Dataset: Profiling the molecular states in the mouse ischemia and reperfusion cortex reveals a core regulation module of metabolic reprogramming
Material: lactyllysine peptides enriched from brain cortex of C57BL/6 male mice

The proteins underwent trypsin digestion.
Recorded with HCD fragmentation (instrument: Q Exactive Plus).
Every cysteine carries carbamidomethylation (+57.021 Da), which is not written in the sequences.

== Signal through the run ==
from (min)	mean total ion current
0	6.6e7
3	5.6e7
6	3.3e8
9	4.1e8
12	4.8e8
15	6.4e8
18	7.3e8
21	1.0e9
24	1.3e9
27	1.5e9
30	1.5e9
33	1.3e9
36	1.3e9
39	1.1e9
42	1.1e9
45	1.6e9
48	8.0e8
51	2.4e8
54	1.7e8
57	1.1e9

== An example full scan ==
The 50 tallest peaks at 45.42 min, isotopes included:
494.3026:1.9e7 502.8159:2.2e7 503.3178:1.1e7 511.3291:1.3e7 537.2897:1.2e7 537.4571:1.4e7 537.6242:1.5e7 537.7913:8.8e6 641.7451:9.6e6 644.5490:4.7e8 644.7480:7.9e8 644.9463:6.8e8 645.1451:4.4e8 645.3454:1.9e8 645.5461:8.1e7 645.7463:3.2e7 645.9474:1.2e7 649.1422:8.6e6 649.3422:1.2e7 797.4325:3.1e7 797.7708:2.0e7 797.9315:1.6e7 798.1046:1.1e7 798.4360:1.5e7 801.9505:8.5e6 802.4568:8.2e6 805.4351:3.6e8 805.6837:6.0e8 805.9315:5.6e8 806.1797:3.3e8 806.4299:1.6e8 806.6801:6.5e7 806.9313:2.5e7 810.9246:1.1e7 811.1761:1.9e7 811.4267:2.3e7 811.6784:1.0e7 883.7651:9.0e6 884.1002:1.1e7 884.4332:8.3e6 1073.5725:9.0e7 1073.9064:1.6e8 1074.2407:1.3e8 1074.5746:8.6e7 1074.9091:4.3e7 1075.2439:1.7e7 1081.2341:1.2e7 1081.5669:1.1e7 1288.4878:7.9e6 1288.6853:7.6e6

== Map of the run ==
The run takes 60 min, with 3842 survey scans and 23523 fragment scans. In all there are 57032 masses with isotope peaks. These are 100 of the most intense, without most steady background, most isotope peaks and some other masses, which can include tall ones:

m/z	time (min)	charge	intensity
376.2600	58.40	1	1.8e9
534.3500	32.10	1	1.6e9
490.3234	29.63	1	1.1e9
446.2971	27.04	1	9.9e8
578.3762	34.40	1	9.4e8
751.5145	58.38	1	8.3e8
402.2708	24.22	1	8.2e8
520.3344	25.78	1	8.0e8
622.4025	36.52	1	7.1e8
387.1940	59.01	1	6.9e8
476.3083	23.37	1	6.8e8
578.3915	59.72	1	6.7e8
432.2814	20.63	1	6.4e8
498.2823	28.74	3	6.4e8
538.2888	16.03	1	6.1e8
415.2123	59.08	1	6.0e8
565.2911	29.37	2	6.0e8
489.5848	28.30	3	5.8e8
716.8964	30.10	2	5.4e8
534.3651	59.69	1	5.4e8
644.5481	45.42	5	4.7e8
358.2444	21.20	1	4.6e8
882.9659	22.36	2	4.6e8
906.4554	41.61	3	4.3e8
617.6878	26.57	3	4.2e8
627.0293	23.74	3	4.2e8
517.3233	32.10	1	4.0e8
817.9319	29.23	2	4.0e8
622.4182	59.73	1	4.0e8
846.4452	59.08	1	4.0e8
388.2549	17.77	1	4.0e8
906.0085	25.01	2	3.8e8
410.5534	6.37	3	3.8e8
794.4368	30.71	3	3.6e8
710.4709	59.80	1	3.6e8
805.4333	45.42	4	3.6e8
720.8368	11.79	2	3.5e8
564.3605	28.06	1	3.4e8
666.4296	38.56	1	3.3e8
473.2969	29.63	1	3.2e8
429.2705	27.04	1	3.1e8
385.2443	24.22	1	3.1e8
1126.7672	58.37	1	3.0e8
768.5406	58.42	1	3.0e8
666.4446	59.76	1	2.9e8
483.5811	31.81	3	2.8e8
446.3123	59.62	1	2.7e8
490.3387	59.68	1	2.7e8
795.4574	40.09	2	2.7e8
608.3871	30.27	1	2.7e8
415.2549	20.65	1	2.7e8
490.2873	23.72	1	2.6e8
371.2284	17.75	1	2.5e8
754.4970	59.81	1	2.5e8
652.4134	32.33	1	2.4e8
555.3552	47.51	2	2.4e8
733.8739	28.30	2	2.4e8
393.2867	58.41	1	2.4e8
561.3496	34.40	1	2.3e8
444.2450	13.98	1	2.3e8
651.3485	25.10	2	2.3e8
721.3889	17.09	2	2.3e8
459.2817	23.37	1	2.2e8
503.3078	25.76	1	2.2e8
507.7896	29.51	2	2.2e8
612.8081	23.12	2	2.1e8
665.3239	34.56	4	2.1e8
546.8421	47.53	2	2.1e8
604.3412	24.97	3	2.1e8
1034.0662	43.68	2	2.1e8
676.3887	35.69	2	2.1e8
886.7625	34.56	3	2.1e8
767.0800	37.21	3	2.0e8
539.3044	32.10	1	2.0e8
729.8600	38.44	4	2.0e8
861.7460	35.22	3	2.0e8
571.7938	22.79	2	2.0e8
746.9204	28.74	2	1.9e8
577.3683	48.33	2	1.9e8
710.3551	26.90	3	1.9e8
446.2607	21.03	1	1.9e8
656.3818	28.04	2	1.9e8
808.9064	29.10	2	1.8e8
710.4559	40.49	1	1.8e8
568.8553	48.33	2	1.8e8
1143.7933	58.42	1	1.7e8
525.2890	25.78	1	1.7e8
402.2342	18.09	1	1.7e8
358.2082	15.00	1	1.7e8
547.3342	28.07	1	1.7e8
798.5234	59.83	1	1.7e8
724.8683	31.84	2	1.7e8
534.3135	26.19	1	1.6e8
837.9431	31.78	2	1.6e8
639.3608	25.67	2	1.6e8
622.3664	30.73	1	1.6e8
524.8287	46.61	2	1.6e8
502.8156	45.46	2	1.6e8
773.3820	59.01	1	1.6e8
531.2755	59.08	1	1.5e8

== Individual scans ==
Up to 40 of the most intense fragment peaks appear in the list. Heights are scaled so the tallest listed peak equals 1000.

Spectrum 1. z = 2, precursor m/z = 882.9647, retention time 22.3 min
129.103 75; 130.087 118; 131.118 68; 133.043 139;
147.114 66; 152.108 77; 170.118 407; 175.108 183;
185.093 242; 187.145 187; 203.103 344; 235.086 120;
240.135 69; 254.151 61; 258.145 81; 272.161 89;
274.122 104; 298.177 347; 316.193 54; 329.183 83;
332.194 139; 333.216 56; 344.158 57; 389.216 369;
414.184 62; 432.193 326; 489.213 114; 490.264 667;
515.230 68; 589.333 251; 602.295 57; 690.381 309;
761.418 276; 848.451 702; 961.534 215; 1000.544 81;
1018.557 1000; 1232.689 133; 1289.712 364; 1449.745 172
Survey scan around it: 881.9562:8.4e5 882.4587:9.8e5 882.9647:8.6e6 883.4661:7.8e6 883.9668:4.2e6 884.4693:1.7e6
What each peak is:
* 147.11 = y1
* 332.19 = y3
* 389.22 = y4
* 490.26 = y5
* 589.33 = y6
* 690.38 = y7
* 761.42 = y8
* 848.45 = y9
* 961.53 = y10
* 1018.56 = y11
* 1232.69 = y12
* 1289.71 = y13
* 1449.75 = y14
* 203.10 = b2
* 129.10 = y1-H2O
* 130.09 = y1-NH3
* 258.15 = y2-NH3
* 1000.54 = y11-H2O
* 185.09 = b2-H2O
* 298.18 = b3-H2O
* 515.23 = b5-H2O
* 175.11 = a2
* 272.16 = GK(+86.04) internal
* 274.12 = IC internal
* 329.18 = GK(+86.04)G internal
* 344.16 = TGGQ internal
* 432.19 = CGK(+86.04) internal
* 489.21 = CGK(+86.04)G internal
* 133.04 = Imm-C(cam)
Putative peptide: TTICGK(+86.04)GLSATVTGGQK - highly likely, 90%
Source protein: Myelin proteolipid protein (Plp1, P60202)

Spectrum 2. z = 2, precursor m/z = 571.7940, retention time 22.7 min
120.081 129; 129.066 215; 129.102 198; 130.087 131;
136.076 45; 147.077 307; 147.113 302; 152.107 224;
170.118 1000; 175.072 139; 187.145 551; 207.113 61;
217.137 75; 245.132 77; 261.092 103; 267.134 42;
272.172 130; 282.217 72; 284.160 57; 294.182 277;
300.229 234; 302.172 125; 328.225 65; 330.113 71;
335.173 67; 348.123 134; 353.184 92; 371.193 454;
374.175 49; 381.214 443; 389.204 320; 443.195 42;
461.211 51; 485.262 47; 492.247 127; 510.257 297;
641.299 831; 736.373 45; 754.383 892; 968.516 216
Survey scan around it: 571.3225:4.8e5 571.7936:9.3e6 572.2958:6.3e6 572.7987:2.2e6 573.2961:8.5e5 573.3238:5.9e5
What each peak is:
* 147.11 = y1
* 294.18 = y2
* 381.21 = y3
* 510.26 = y4
* 641.30 = y5
* 754.38 = y6
* 968.52 = y7
* 175.07 = b2
* 389.20 = b3
* 129.10 = y1-H2O
* 130.09 = y1-NH3
* 492.25 = y4-H2O
* 736.37 = y6-H2O
* 371.19 = b3-H2O
* 485.26 = b4-NH3
* 147.08 = a2
* 217.14 = IM-CO internal
* 245.13 = IM internal
* 261.09 = ME internal
* 284.16 = SK(+86.04)-H2O internal
* 300.23 = K(+86.04)I-CO internal
* 302.17 = SK(+86.04) internal
* 328.23 = K(+86.04)I internal
* 330.11 = MES-H2O internal
* 348.12 = MES internal
* 374.18 = IME internal
* 120.08 = Imm-F
Putative peptide: SSK(+86.04)IMESFK - highly likely, 90%
Source protein: Sodium/potassium-transporting ATPase subunit alpha-3 (Atp1a3, Q6PIC6) (or a close relative)

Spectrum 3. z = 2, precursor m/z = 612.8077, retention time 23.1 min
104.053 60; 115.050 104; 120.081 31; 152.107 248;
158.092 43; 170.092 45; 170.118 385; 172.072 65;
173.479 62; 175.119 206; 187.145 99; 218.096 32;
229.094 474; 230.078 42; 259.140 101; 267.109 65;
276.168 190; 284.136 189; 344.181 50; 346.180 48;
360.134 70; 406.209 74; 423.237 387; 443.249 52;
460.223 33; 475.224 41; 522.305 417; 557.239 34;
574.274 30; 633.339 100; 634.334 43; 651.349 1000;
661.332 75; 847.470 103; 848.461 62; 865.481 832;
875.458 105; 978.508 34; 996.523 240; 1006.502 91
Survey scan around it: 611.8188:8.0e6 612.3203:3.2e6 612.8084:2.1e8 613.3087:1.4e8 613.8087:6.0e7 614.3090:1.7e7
What each peak is:
* 175.12 = y1
* 276.17 = y2
* 423.24 = y3
* 522.31 = y4
* 651.35 = y5
* 865.48 = y6
* 996.52 = y7
* 115.05 = b2
* 229.09 = b3
* 360.13 = b4
* 475.22 = b8^2
* 158.09 = y1-NH3
* 259.14 = y2-NH3
* 406.21 = y3-NH3
* 633.34 = y5-H2O
* 847.47 = y6-H2O
* 848.46 = y6-NH3
* 978.51 = y7-H2O
* 557.24 = b5-NH3
* 172.07 = GN internal
* 344.18 = K(+86.04)E internal
* 346.18 = MK(+86.04) internal
* 443.25 = K(+86.04)EV internal
* 460.22 = NMK(+86.04) internal
* 104.05 = Imm-M
* 120.08 = Imm-F
Putative peptide: GGNMK(+86.04)EVFTR - highly likely, 90%
Source protein: Creatine kinase B-type (Ckb, Q04447)

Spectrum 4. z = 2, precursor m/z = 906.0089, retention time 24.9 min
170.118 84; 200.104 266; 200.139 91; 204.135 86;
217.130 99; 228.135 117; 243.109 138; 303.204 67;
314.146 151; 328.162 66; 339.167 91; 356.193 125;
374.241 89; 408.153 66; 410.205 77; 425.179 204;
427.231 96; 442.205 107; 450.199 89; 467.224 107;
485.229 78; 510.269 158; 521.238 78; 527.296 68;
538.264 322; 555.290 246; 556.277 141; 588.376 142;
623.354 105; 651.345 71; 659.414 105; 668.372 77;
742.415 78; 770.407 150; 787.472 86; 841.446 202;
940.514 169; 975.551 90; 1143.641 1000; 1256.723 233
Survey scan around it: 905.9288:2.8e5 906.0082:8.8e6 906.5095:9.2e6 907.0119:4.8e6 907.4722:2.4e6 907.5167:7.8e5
What each peak is:
* 204.14 = y2
* 303.20 = y3
* 374.24 = y4
* 588.38 = y5
* 659.41 = y6
* 787.47 = y8
* 975.55 = y10
* 1143.64 = y12
* 1256.72 = y13
* 200.10 = b3
* 328.16 = b4
* 442.21 = b5
* 555.29 = b6
* 668.37 = b7
* 425.18 = b5-NH3
* 538.26 = b6-NH3
* 651.35 = b7-NH3
* 527.30 = a6
* 200.14 = NI-CO internal
* 228.14 = NI internal
* 243.11 = QN internal
* 314.15 = AQN internal
* 356.19 = QNI internal
* 427.23 = AQNI internal
Putative peptide: GAAQNIIPASTGAAK(+86.04)AVGK - highly likely, 90%
Source protein: Glyceraldehyde-3-phosphate dehydrogenase (Gapdh, P16858)

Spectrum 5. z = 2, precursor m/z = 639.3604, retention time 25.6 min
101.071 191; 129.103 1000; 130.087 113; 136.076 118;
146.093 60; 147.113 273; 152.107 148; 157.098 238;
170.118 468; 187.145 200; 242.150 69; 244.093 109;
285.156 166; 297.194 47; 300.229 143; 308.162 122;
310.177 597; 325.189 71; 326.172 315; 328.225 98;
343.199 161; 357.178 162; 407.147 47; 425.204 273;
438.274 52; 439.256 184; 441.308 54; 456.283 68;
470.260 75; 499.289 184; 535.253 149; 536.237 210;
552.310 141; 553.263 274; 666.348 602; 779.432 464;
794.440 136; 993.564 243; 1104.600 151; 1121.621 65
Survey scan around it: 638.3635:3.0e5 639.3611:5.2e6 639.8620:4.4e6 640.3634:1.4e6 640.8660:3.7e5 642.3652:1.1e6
What each peak is:
* 147.11 = y1
* 310.18 = y2
* 425.20 = y3
* 553.26 = y4
* 666.35 = y5
* 779.43 = y6
* 993.56 = y7
* 1121.62 = y8
* 157.10 = b2
* 285.16 = b3
* 499.29 = b4
* 130.09 = y1-NH3
* 535.25 = y4-H2O
* 536.24 = y4-NH3
* 1104.60 = y8-NH3
* 552.31 = y8-H2O^2
* 129.10 = a2
* 242.15 = LQ internal
* 244.09 = QD internal
* 300.23 = K(+86.04)I-CO internal
* 328.23 = K(+86.04)I internal
* 343.20 = QK(+86.04) internal
* 357.18 = LQD internal
* 441.31 = K(+86.04)IL internal
* 456.28 = QK(+86.04)I internal
* 470.26 = ILQD internal
* 101.07 = Imm-Q
* 136.08 = Imm-Y
Putative peptide: GVQK(+86.04)ILQDYK - highly likely, 90%
Source protein: ATP synthase F(1) complex catalytic subunit beta, mitochondrial (Atp5f1b, P56480)

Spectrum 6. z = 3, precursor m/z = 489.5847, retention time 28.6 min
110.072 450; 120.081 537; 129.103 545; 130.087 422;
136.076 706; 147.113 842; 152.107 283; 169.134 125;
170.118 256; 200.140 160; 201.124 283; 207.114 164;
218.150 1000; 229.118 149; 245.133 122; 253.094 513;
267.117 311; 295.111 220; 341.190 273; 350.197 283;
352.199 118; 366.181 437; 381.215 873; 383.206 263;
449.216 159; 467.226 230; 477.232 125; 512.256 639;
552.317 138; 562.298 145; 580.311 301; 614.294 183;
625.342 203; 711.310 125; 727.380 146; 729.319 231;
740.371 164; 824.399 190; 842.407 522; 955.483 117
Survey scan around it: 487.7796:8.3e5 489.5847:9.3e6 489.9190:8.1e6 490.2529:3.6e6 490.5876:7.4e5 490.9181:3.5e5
What each peak is:
* 147.11 = y1
* 218.15 = y2
* 381.22 = y3
* 512.26 = y4
* 625.34 = y5
* 740.37 = y6
* 229.12 = b2
* 366.18 = b3
* 580.31 = b4
* 727.38 = b5
* 842.41 = b6
* 955.48 = b7
* 129.10 = y1-H2O
* 130.09 = y1-NH3
* 200.14 = y2-H2O
* 562.30 = b4-H2O
* 824.40 = b6-H2O
* 201.12 = a2
* 552.32 = a4
* 245.13 = LM internal
* 253.09 = DH internal
* 267.12 = MY-CO internal
* 295.11 = MY internal
* 352.20 = HK(+86.04) internal
* 467.23 = DHK(+86.04) internal
* 614.29 = DHK(+86.04)F internal
* 110.07 = Imm-H
* 120.08 = Imm-F
* 136.08 = Imm-Y
Putative peptide: LDHK(+86.04)FDLMYAK - highly likely, 90%
Source protein: Tubulin alpha-1A chain (Tuba1a, P68369) (or a close relative)

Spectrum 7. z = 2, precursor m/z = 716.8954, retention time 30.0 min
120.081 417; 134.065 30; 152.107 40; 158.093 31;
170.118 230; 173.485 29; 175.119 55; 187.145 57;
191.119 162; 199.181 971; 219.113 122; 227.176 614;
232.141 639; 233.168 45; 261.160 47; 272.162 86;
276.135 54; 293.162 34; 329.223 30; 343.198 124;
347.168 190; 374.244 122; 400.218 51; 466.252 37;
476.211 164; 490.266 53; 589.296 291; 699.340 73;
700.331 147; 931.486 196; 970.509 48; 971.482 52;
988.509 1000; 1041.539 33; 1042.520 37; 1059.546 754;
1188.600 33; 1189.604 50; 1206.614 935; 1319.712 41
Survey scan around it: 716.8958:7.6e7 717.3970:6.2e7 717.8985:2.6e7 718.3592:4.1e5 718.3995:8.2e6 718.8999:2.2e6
What each peak is:
* 175.12 = y1
* 232.14 = y2
* 347.17 = y3
* 476.21 = y4
* 589.30 = y5
* 931.49 = y7
* 466.25 = y7^2
* 988.51 = y8
* 1059.55 = y9
* 1206.61 = y10
* 227.18 = b2
* 374.24 = b3
* 158.09 = y1-NH3
* 699.34 = y6-H2O
* 700.33 = y6-NH3
* 971.48 = y8-NH3
* 1041.54 = y9-H2O
* 1042.52 = y9-NH3
* 1188.60 = y10-H2O
* 199.18 = a2
* 191.12 = FA-CO internal
* 219.11 = FA internal
* 233.17 = IF-CO internal
* 261.16 = IF internal
* 272.16 = GK(+86.04) internal
* 276.14 = FAG internal
* 343.20 = K(+86.04)Q internal
* 400.22 = GK(+86.04)Q internal
* 490.27 = FAGK(+86.04) internal
* 120.08 = Imm-F
Putative peptide: LIFAGK(+86.04)QLEDGR - highly likely, 90%
Source protein: Ubiquitin-ribosomal protein eS31 fusion protein (Rps27a, P62983) (or a close relative)

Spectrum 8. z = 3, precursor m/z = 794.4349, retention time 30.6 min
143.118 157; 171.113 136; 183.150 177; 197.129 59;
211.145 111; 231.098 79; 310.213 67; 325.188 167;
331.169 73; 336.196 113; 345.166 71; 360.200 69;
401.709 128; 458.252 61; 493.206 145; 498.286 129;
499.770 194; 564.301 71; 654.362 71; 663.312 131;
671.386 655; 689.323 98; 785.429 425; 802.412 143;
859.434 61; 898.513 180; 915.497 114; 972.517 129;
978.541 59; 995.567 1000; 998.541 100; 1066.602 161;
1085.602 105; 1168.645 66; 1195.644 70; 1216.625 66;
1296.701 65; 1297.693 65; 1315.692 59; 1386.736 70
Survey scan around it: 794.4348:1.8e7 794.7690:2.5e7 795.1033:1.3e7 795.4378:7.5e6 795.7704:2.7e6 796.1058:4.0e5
What each peak is:
* 360.20 = y3
* 671.39 = y5
* 336.20 = y5^2
* 785.43 = y6
* 898.51 = y7
* 995.57 = y8
* 498.29 = y8^2
* 1066.60 = y9
* 1195.64 = y10
* 1296.70 = y11
* 171.11 = b2
* 663.31 = b6
* 859.43 = b8
* 972.52 = b9
* 1085.60 = b10
* 1315.69 = b12
* 1386.74 = b13
* 654.36 = y5-NH3
* 978.54 = y8-NH3
* 1168.65 = b11-H2O
* 1297.69 = b12-H2O
* 143.12 = a2
* 183.15 = PL-CO internal
* 197.13 = PV internal
* 211.15 = PL internal
* 231.10 = TE internal
* 310.21 = PVL internal
* 325.19 = PLN internal
* 493.21 = PEEH internal
* 689.32 = PEEHPV internal
Putative peptide: VAPEEHPVLLTEAPLNPK(+86.04)ANR - highly likely, 90%
Source protein: Actin, cytoplasmic 2 (Actg1, P63260) (or a close relative)

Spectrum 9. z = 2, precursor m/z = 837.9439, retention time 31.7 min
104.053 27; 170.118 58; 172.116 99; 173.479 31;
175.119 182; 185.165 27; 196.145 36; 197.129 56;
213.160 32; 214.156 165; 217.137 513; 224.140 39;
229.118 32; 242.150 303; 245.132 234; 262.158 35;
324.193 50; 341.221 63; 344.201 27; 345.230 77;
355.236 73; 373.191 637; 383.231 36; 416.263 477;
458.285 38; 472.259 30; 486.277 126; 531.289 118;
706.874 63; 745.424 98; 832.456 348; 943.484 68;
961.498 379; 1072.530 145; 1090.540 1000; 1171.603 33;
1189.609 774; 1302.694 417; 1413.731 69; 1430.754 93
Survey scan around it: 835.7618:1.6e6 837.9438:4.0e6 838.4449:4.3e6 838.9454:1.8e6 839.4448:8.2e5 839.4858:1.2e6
What each peak is:
* 175.12 = y1
* 416.26 = y4
* 531.29 = y5
* 745.42 = y6
* 832.46 = y7
* 961.50 = y8
* 1090.54 = y9
* 1189.61 = y10
* 1302.69 = y11
* 1430.75 = y12
* 245.13 = b2
* 373.19 = b3
* 486.28 = b4
* 943.48 = y8-H2O
* 1072.53 = y9-H2O
* 1171.60 = y10-H2O
* 1413.73 = y12-NH3
* 706.87 = y12-H2O^2
* 217.14 = a2
* 185.17 = LV-CO internal
* 213.16 = LV internal
* 214.16 = LQ-CO internal
* 229.12 = VE internal
* 242.15 = LQ internal
* 341.22 = QLV internal
* 355.24 = LQL internal
* 104.05 = Imm-M
Putative peptide: MLQLVEESK(+86.04)DAGIR - highly likely, 90%
Source protein: Synaptosomal-associated protein 25 (Snap25, P60879)

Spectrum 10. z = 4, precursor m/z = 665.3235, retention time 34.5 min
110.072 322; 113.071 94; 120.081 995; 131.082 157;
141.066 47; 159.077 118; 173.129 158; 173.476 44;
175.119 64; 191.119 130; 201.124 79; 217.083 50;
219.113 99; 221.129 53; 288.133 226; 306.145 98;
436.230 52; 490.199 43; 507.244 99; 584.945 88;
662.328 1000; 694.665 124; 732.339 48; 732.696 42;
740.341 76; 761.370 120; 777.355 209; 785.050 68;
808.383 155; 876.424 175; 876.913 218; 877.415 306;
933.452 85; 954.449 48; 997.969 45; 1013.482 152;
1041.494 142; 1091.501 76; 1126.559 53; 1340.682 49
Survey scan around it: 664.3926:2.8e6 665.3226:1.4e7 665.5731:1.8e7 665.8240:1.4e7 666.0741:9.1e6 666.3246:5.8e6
What each peak is:
* 175.12 = y1
* 436.23 = y3
* 662.33 = y5
* 777.36 = y6
* 876.42 = y7
* 1013.48 = y8
* 507.24 = y8^2
* 1126.56 = y9
* 808.38 = y12^2
* 876.91 = y13^2
* 584.95 = y13^3
* 933.45 = y14^2
* 997.97 = y15^2
* 1041.49 = y16^2
* 694.67 = y16^3
* 761.37 = y18^3
* 785.05 = y19^3
* 159.08 = b2
* 306.15 = b3
* 141.07 = b2-H2O
* 288.13 = b3-H2O
* 131.08 = a2
* 173.13 = SL-CO internal
* 191.12 = FA-CO internal
* 201.12 = SL internal
* 217.08 = SE internal
* 219.11 = FA internal
* 490.20 = CDK(+86.04) internal
* 110.07 = Imm-H
* 120.08 = Imm-F
* 877.42 = y13^2+i
Putative peptide: GTFASLSELHCDK(+86.04)LHVDPENFR - highly likely, 85%
Source protein: Beta-globin (Hbb-bs, A8DUK4) (or a close relative)

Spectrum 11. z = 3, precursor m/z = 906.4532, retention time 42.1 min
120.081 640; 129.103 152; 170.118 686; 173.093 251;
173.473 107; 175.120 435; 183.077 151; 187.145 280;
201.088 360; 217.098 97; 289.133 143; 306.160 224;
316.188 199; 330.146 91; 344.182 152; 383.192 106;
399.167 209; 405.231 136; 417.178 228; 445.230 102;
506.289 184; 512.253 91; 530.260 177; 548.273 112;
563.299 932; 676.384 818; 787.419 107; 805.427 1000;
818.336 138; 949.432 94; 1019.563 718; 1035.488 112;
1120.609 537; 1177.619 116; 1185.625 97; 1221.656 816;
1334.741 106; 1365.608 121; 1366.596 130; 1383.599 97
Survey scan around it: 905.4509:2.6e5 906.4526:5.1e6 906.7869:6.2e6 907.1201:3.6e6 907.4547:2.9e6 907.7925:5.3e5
What each peak is:
* 175.12 = y1
* 306.16 = y2
* 405.23 = y3
* 563.30 = y5
* 676.38 = y6
* 805.43 = y7
* 1019.56 = y8
* 1120.61 = y9
* 1221.66 = y10
* 1334.74 = y11
* 201.09 = b2
* 548.27 = b5
* 289.13 = y2-NH3
* 787.42 = y7-H2O
* 183.08 = b2-H2O
* 330.15 = b3-H2O
* 417.18 = b4-H2O
* 530.26 = b5-H2O
* 1035.49 = b9-H2O
* 1365.61 = b13-H2O
* 1366.60 = b13-NH3
* 173.09 = a2
* 316.19 = TK(+86.04) internal
* 344.18 = K(+86.04)E internal
* 445.23 = TK(+86.04)E internal
* 120.08 = Imm-F
Putative peptide: EAFSLFDKDGDGTITTK(+86.04)ELGTVMR - highly likely, 90%
Source protein: Calmodulin-1 (Calm1, P0DP26)

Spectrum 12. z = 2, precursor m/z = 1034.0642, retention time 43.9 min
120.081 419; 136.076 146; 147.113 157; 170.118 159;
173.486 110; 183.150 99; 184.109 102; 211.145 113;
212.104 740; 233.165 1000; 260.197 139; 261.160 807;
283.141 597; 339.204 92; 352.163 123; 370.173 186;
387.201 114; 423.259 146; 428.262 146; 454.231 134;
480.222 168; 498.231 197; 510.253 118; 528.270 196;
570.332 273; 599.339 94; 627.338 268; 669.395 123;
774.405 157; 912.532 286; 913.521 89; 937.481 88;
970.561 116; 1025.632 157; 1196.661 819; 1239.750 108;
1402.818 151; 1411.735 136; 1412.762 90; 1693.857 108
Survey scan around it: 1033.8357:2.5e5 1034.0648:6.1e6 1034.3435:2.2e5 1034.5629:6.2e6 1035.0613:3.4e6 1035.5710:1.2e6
What each peak is:
* 147.11 = y1
* 260.20 = y2
* 423.26 = y3
* 570.33 = y4
* 669.40 = y5
* 970.56 = y7
* 1196.66 = y9
* 1411.74 = y11
* 1693.86 = y14
* 261.16 = b2
* 233.17 = a2
* 183.15 = IP-CO internal
* 184.11 = PN-CO internal
* 211.15 = IP internal
* 212.10 = PN internal
* 283.14 = PNA internal
* 370.17 = PNAS internal
* 498.23 = PNASQ internal
* 528.27 = PESK(+86.04) internal
* 627.34 = PESK(+86.04)V internal
* 774.41 = PESK(+86.04)VF internal
* 120.08 = Imm-F
* 136.08 = Imm-Y
Putative peptide: FLIPNASQPESK(+86.04)VFYLK - highly likely, 90%
Source protein: 14-3-3 protein zeta/delta (Ywhaz, P63101)

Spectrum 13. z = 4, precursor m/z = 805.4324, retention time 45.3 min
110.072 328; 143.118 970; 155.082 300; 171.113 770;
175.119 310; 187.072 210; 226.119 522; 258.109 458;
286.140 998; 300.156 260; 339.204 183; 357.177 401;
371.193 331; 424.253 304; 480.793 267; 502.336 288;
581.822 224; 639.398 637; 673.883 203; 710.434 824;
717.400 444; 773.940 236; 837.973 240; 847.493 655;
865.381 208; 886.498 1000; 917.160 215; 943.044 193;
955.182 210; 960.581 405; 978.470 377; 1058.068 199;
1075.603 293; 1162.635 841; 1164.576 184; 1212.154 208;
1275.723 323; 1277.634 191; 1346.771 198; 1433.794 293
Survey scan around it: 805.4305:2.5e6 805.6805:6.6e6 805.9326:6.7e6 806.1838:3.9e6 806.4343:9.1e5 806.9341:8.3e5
What each peak is:
* 175.12 = y1
* 502.34 = y3
* 639.40 = y4
* 710.43 = y5
* 847.49 = y6
* 424.25 = y6^2
* 960.58 = y7
* 480.79 = y7^2
* 1075.60 = y8
* 1162.64 = y9
* 581.82 = y9^2
* 1275.72 = y10
* 1346.77 = y11
* 673.88 = y11^2
* 1433.79 = y12
* 717.40 = y12^2
* 773.94 = y13^2
* 837.97 = y15^2
* 886.50 = y16^2
* 943.04 = y17^2
* 1058.07 = y19^2
* 917.16 = y26^3
* 171.11 = b2
* 286.14 = b3
* 357.18 = b4
* 143.12 = a2
* 155.08 = PG internal
* 187.07 = AD internal
* 226.12 = PGA internal
* 258.11 = ADA internal
* 300.16 = DAL internal
* 339.20 = LPGA internal
* 371.19 = ADAL internal
* 110.07 = Imm-H
Putative peptide: VADALANAAGHLDDLPGALSALSDLHAHK(+86.04)LR - highly likely, 90%
Source protein: a variant or close relative of Hemoglobin subunit alpha (Hba, P01942)

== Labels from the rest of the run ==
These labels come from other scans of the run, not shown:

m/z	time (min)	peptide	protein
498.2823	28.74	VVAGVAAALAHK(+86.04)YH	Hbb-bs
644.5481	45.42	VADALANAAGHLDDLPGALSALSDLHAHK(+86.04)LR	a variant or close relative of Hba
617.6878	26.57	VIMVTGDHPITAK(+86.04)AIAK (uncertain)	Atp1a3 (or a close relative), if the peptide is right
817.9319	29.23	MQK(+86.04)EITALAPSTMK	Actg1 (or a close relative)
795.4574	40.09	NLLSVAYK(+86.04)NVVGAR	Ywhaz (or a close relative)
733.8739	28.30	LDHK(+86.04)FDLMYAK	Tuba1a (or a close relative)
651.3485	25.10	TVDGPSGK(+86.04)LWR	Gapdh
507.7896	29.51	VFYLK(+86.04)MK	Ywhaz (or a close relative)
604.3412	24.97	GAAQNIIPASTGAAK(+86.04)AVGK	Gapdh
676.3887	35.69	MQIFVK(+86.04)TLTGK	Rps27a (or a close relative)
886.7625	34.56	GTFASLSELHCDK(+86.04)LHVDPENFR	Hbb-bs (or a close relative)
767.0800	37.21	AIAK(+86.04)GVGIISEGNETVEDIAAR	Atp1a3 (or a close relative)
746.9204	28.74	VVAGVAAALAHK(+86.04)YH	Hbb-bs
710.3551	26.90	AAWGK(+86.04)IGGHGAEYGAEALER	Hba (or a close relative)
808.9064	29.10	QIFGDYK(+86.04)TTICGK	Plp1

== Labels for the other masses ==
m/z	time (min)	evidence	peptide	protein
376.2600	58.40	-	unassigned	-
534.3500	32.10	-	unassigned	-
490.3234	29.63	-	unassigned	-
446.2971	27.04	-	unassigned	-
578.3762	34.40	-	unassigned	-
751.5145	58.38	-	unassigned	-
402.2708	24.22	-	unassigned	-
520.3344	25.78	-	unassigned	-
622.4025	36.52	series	probably an ethoxylated polymer, one of a series 44.026 Da apart in neutral mass	-
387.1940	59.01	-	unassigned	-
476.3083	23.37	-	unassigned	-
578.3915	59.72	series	probably an ethoxylated polymer, one of a series 44.026 Da apart in neutral mass	-
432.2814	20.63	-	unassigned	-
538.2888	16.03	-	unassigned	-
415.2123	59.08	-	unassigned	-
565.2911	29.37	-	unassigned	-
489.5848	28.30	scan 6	LDHK(+86.04)FDLMYAK	Tuba1a (or a close relative)
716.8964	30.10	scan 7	LIFAGK(+86.04)QLEDGR	Rps27a (or a close relative)
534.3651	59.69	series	probably an ethoxylated polymer, one of a series 44.026 Da apart in neutral mass	-
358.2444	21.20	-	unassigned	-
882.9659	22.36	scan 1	TTICGK(+86.04)GLSATVTGGQK	Plp1
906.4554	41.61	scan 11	EAFSLFDKDGDGTITTK(+86.04)ELGTVMR	Calm1
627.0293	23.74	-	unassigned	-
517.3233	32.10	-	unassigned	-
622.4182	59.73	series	probably an ethoxylated polymer, one of a series 44.026 Da apart in neutral mass	-
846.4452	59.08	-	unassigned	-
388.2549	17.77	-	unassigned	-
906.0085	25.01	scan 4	GAAQNIIPASTGAAK(+86.04)AVGK	Gapdh
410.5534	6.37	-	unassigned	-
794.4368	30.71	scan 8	VAPEEHPVLLTEAPLNPK(+86.04)ANR	Actg1 (or a close relative)
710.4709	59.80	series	probably an ethoxylated polymer, one of a series 44.026 Da apart in neutral mass	-
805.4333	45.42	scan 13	VADALANAAGHLDDLPGALSALSDLHAHK(+86.04)LR	a variant or close relative of Hba
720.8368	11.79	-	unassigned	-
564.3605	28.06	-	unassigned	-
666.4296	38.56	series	probably an ethoxylated polymer, one of a series 44.026 Da apart in neutral mass	-
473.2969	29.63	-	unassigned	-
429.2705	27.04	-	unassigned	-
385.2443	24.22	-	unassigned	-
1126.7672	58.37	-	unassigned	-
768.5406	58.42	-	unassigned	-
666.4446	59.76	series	probably an ethoxylated polymer, one of a series 44.026 Da apart in neutral mass	-
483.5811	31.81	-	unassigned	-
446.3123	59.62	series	probably an ethoxylated polymer, one of a series 44.026 Da apart in neutral mass	-
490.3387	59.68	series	probably an ethoxylated polymer, one of a series 44.026 Da apart in neutral mass	-
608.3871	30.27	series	probably an ethoxylated polymer, one of a series 44.026 Da apart in neutral mass	-
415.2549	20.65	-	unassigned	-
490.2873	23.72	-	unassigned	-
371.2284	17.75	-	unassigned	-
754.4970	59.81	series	probably an ethoxylated polymer, one of a series 44.026 Da apart in neutral mass	-
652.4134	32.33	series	probably an ethoxylated polymer, one of a series 44.026 Da apart in neutral mass	-
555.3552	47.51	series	probably an ethoxylated polymer, one of a series 44.026 Da apart in neutral mass	-
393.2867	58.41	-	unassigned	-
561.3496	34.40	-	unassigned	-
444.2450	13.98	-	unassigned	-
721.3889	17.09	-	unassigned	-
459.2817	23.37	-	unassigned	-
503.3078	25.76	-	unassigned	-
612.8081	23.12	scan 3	GGNMK(+86.04)EVFTR	Ckb
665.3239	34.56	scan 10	GTFASLSELHCDK(+86.04)LHVDPENFR	Hbb-bs (or a close relative)
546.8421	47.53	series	probably an ethoxylated polymer, one of a series 44.026 Da apart in neutral mass	-
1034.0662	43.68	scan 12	FLIPNASQPESK(+86.04)VFYLK	Ywhaz
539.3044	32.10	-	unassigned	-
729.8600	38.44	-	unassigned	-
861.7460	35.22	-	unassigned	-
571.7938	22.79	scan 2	SSK(+86.04)IMESFK	Atp1a3 (or a close relative)
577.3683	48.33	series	probably an ethoxylated polymer, one of a series 44.026 Da apart in neutral mass	-
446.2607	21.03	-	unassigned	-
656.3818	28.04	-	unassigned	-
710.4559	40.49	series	probably an ethoxylated polymer, one of a series 44.026 Da apart in neutral mass	-
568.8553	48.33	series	probably an ethoxylated polymer, one of a series 44.026 Da apart in neutral mass	-
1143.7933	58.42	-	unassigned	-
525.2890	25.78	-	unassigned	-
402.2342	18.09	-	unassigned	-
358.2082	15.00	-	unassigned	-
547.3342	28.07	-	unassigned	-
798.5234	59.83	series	probably an ethoxylated polymer, one of a series 44.026 Da apart in neutral mass	-
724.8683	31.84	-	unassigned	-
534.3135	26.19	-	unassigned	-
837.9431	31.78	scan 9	MLQLVEESK(+86.04)DAGIR	Snap25
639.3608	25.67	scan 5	GVQK(+86.04)ILQDYK	Atp5f1b
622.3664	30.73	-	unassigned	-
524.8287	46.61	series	probably an ethoxylated polymer, one of a series 44.026 Da apart in neutral mass	-
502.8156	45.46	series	probably an ethoxylated polymer, one of a series 44.026 Da apart in neutral mass	-
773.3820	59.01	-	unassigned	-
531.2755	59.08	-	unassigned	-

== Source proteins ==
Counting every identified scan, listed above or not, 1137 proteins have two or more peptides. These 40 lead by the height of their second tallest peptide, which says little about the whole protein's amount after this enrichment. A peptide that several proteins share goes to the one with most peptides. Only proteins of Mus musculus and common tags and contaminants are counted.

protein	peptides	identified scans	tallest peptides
Actin, cytoplasmic 2 (Actg1, P63260) (or a close relative)	22	62	4.0e8 3.6e8 1.3e8
Glyceraldehyde-3-phosphate dehydrogenase (Gapdh, P16858)	25	57	3.8e8 2.3e8 8.5e7
14-3-3 protein zeta/delta (Ywhaz, P63101)	16	41	2.7e8 2.2e8 2.1e8
Beta-globin (Hbb-bs, A8DUK4)	26	70	6.4e8 2.1e8 1.3e8
Ubiquitin-ribosomal protein eS31 fusion protein (Rps27a, P62983)	8	22	5.4e8 2.1e8 8.4e7
Sodium/potassium-transporting ATPase subunit alpha-3 (Atp1a3, Q6PIC6)	40	85	4.2e8 2.0e8 2.0e8
Hemoglobin subunit alpha (Hba, P01942)	18	63	4.7e8 1.9e8 7.4e7
Myelin proteolipid protein (Plp1, P60202)	8	16	4.6e8 1.8e8 1.4e8
Creatine kinase B-type (Ckb, Q04447)	19	35	2.1e8 1.5e8 9.5e7
Tubulin alpha-1A chain (Tuba1a, P68369) (or a close relative)	26	63	5.8e8 1.4e8 5.0e7
Syntaxin-binding protein 1 (Stxbp1, O08599)	41	89	1.4e8 1.3e8 5.7e7
Spectrin alpha chain, non-erythrocytic 1 (Sptan1, P16546)	109	162	1.2e8 1.1e8 6.8e7
Calcium/calmodulin-dependent protein kinase type II subunit alpha (Camk2a, P11798)	22	44	1.5e8 1.1e8 5.8e7
ATP synthase F(1) complex catalytic subunit beta, mitochondrial (Atp5f1b, P56480)	21	38	1.6e8 1.1e8 1.1e8
14-3-3 protein epsilon (Ywhae, P62259)	13	26	1.4e8 1.0e8 1.0e8
Alpha-enolase (Eno1, P17182)	22	41	1.4e8 9.1e7 6.7e7
Clathrin heavy chain 1 (Cltc, Q68FD5)	48	79	9.4e7 8.5e7 8.5e7
Cofilin-1 (Cfl1, P18760)	15	26	1.1e8 8.2e7 3.0e7
Malate dehydrogenase, cytoplasmic (Mdh1, P14152)	23	59	1.1e8 8.0e7 7.9e7
2',3'-cyclic-nucleotide 3'-phosphodiesterase (Cnp, P16330)	27	49	1.0e8 8.0e7 7.2e7
Guanine nucleotide-binding protein G(o) subunit alpha (Gnao1, P18872)	17	45	1.1e8 7.9e7 6.7e7
Tubulin beta-2A chain (Tubb2a, Q7TMM9)	10	24	8.7e7 7.9e7 3.0e7
Peptidyl-prolyl cis-trans isomerase A (Ppia, P17742)	5	11	1.4e8 7.9e7 1.5e7
Heat shock cognate 71 kDa protein (Hspa8, P63017)	23	45	1.0e8 7.4e7 6.8e7
ADP/ATP translocase 1 (Slc25a4, P48962)	18	35	1.1e8 6.8e7 5.6e7
Phosphoglycerate kinase 1 (Pgk1, P09411)	27	48	7.4e7 6.0e7 4.0e7
Clathrin coat assembly protein AP180 (Snap91, Q61548)	7	9	1.1e8 5.8e7 5.5e6
Dynamin-1 (Dnm1, P39053)	34	60	7.1e7 5.7e7 4.8e7
Isoform 4 of Myelin basic protein (Mbp, P04370-4)	15	31	1.3e8 5.7e7 5.5e7
Nucleoside diphosphate kinase A (Nme1, P15532)	10	15	8.3e7 5.6e7 1.3e7
ATP synthase F(1) complex subunit alpha, mitochondrial (Atp5f1a, Q03265)	26	47	7.7e7 5.3e7 5.0e7
Fructose-bisphosphate aldolase A (Aldoa, P05064)	21	38	8.0e7 5.3e7 2.3e7
Histone H4 (H4c1, P62806)	10	25	1.1e8 5.3e7 1.1e7
Calmodulin-1 (Calm1, P0DP26)	7	23	4.3e8 5.3e7 3.3e7
Ras-related C3 botulinum toxin substrate 1 (Rac1, P63001)	6	18	6.0e7 5.3e7 2.3e7
ATP synthase peripheral stalk subunit b, mitochondrial (Atp5pb, Q9CQQ7)	7	12	5.6e7 5.3e7 2.1e7
Spectrin beta chain, non-erythrocytic 1 (Sptbn1, Q62261)	83	130	9.4e7 5.0e7 3.8e7
14-3-3 protein gamma (Ywhag, P61982)	9	15	7.9e7 4.9e7 3.9e7
Pyruvate kinase PKM (Pkm, P52480)	18	27	8.3e7 4.6e7 3.6e7
Synaptosomal-associated protein 25 (Snap25, P60879)	15	26	1.6e8 4.5e7 3.9e7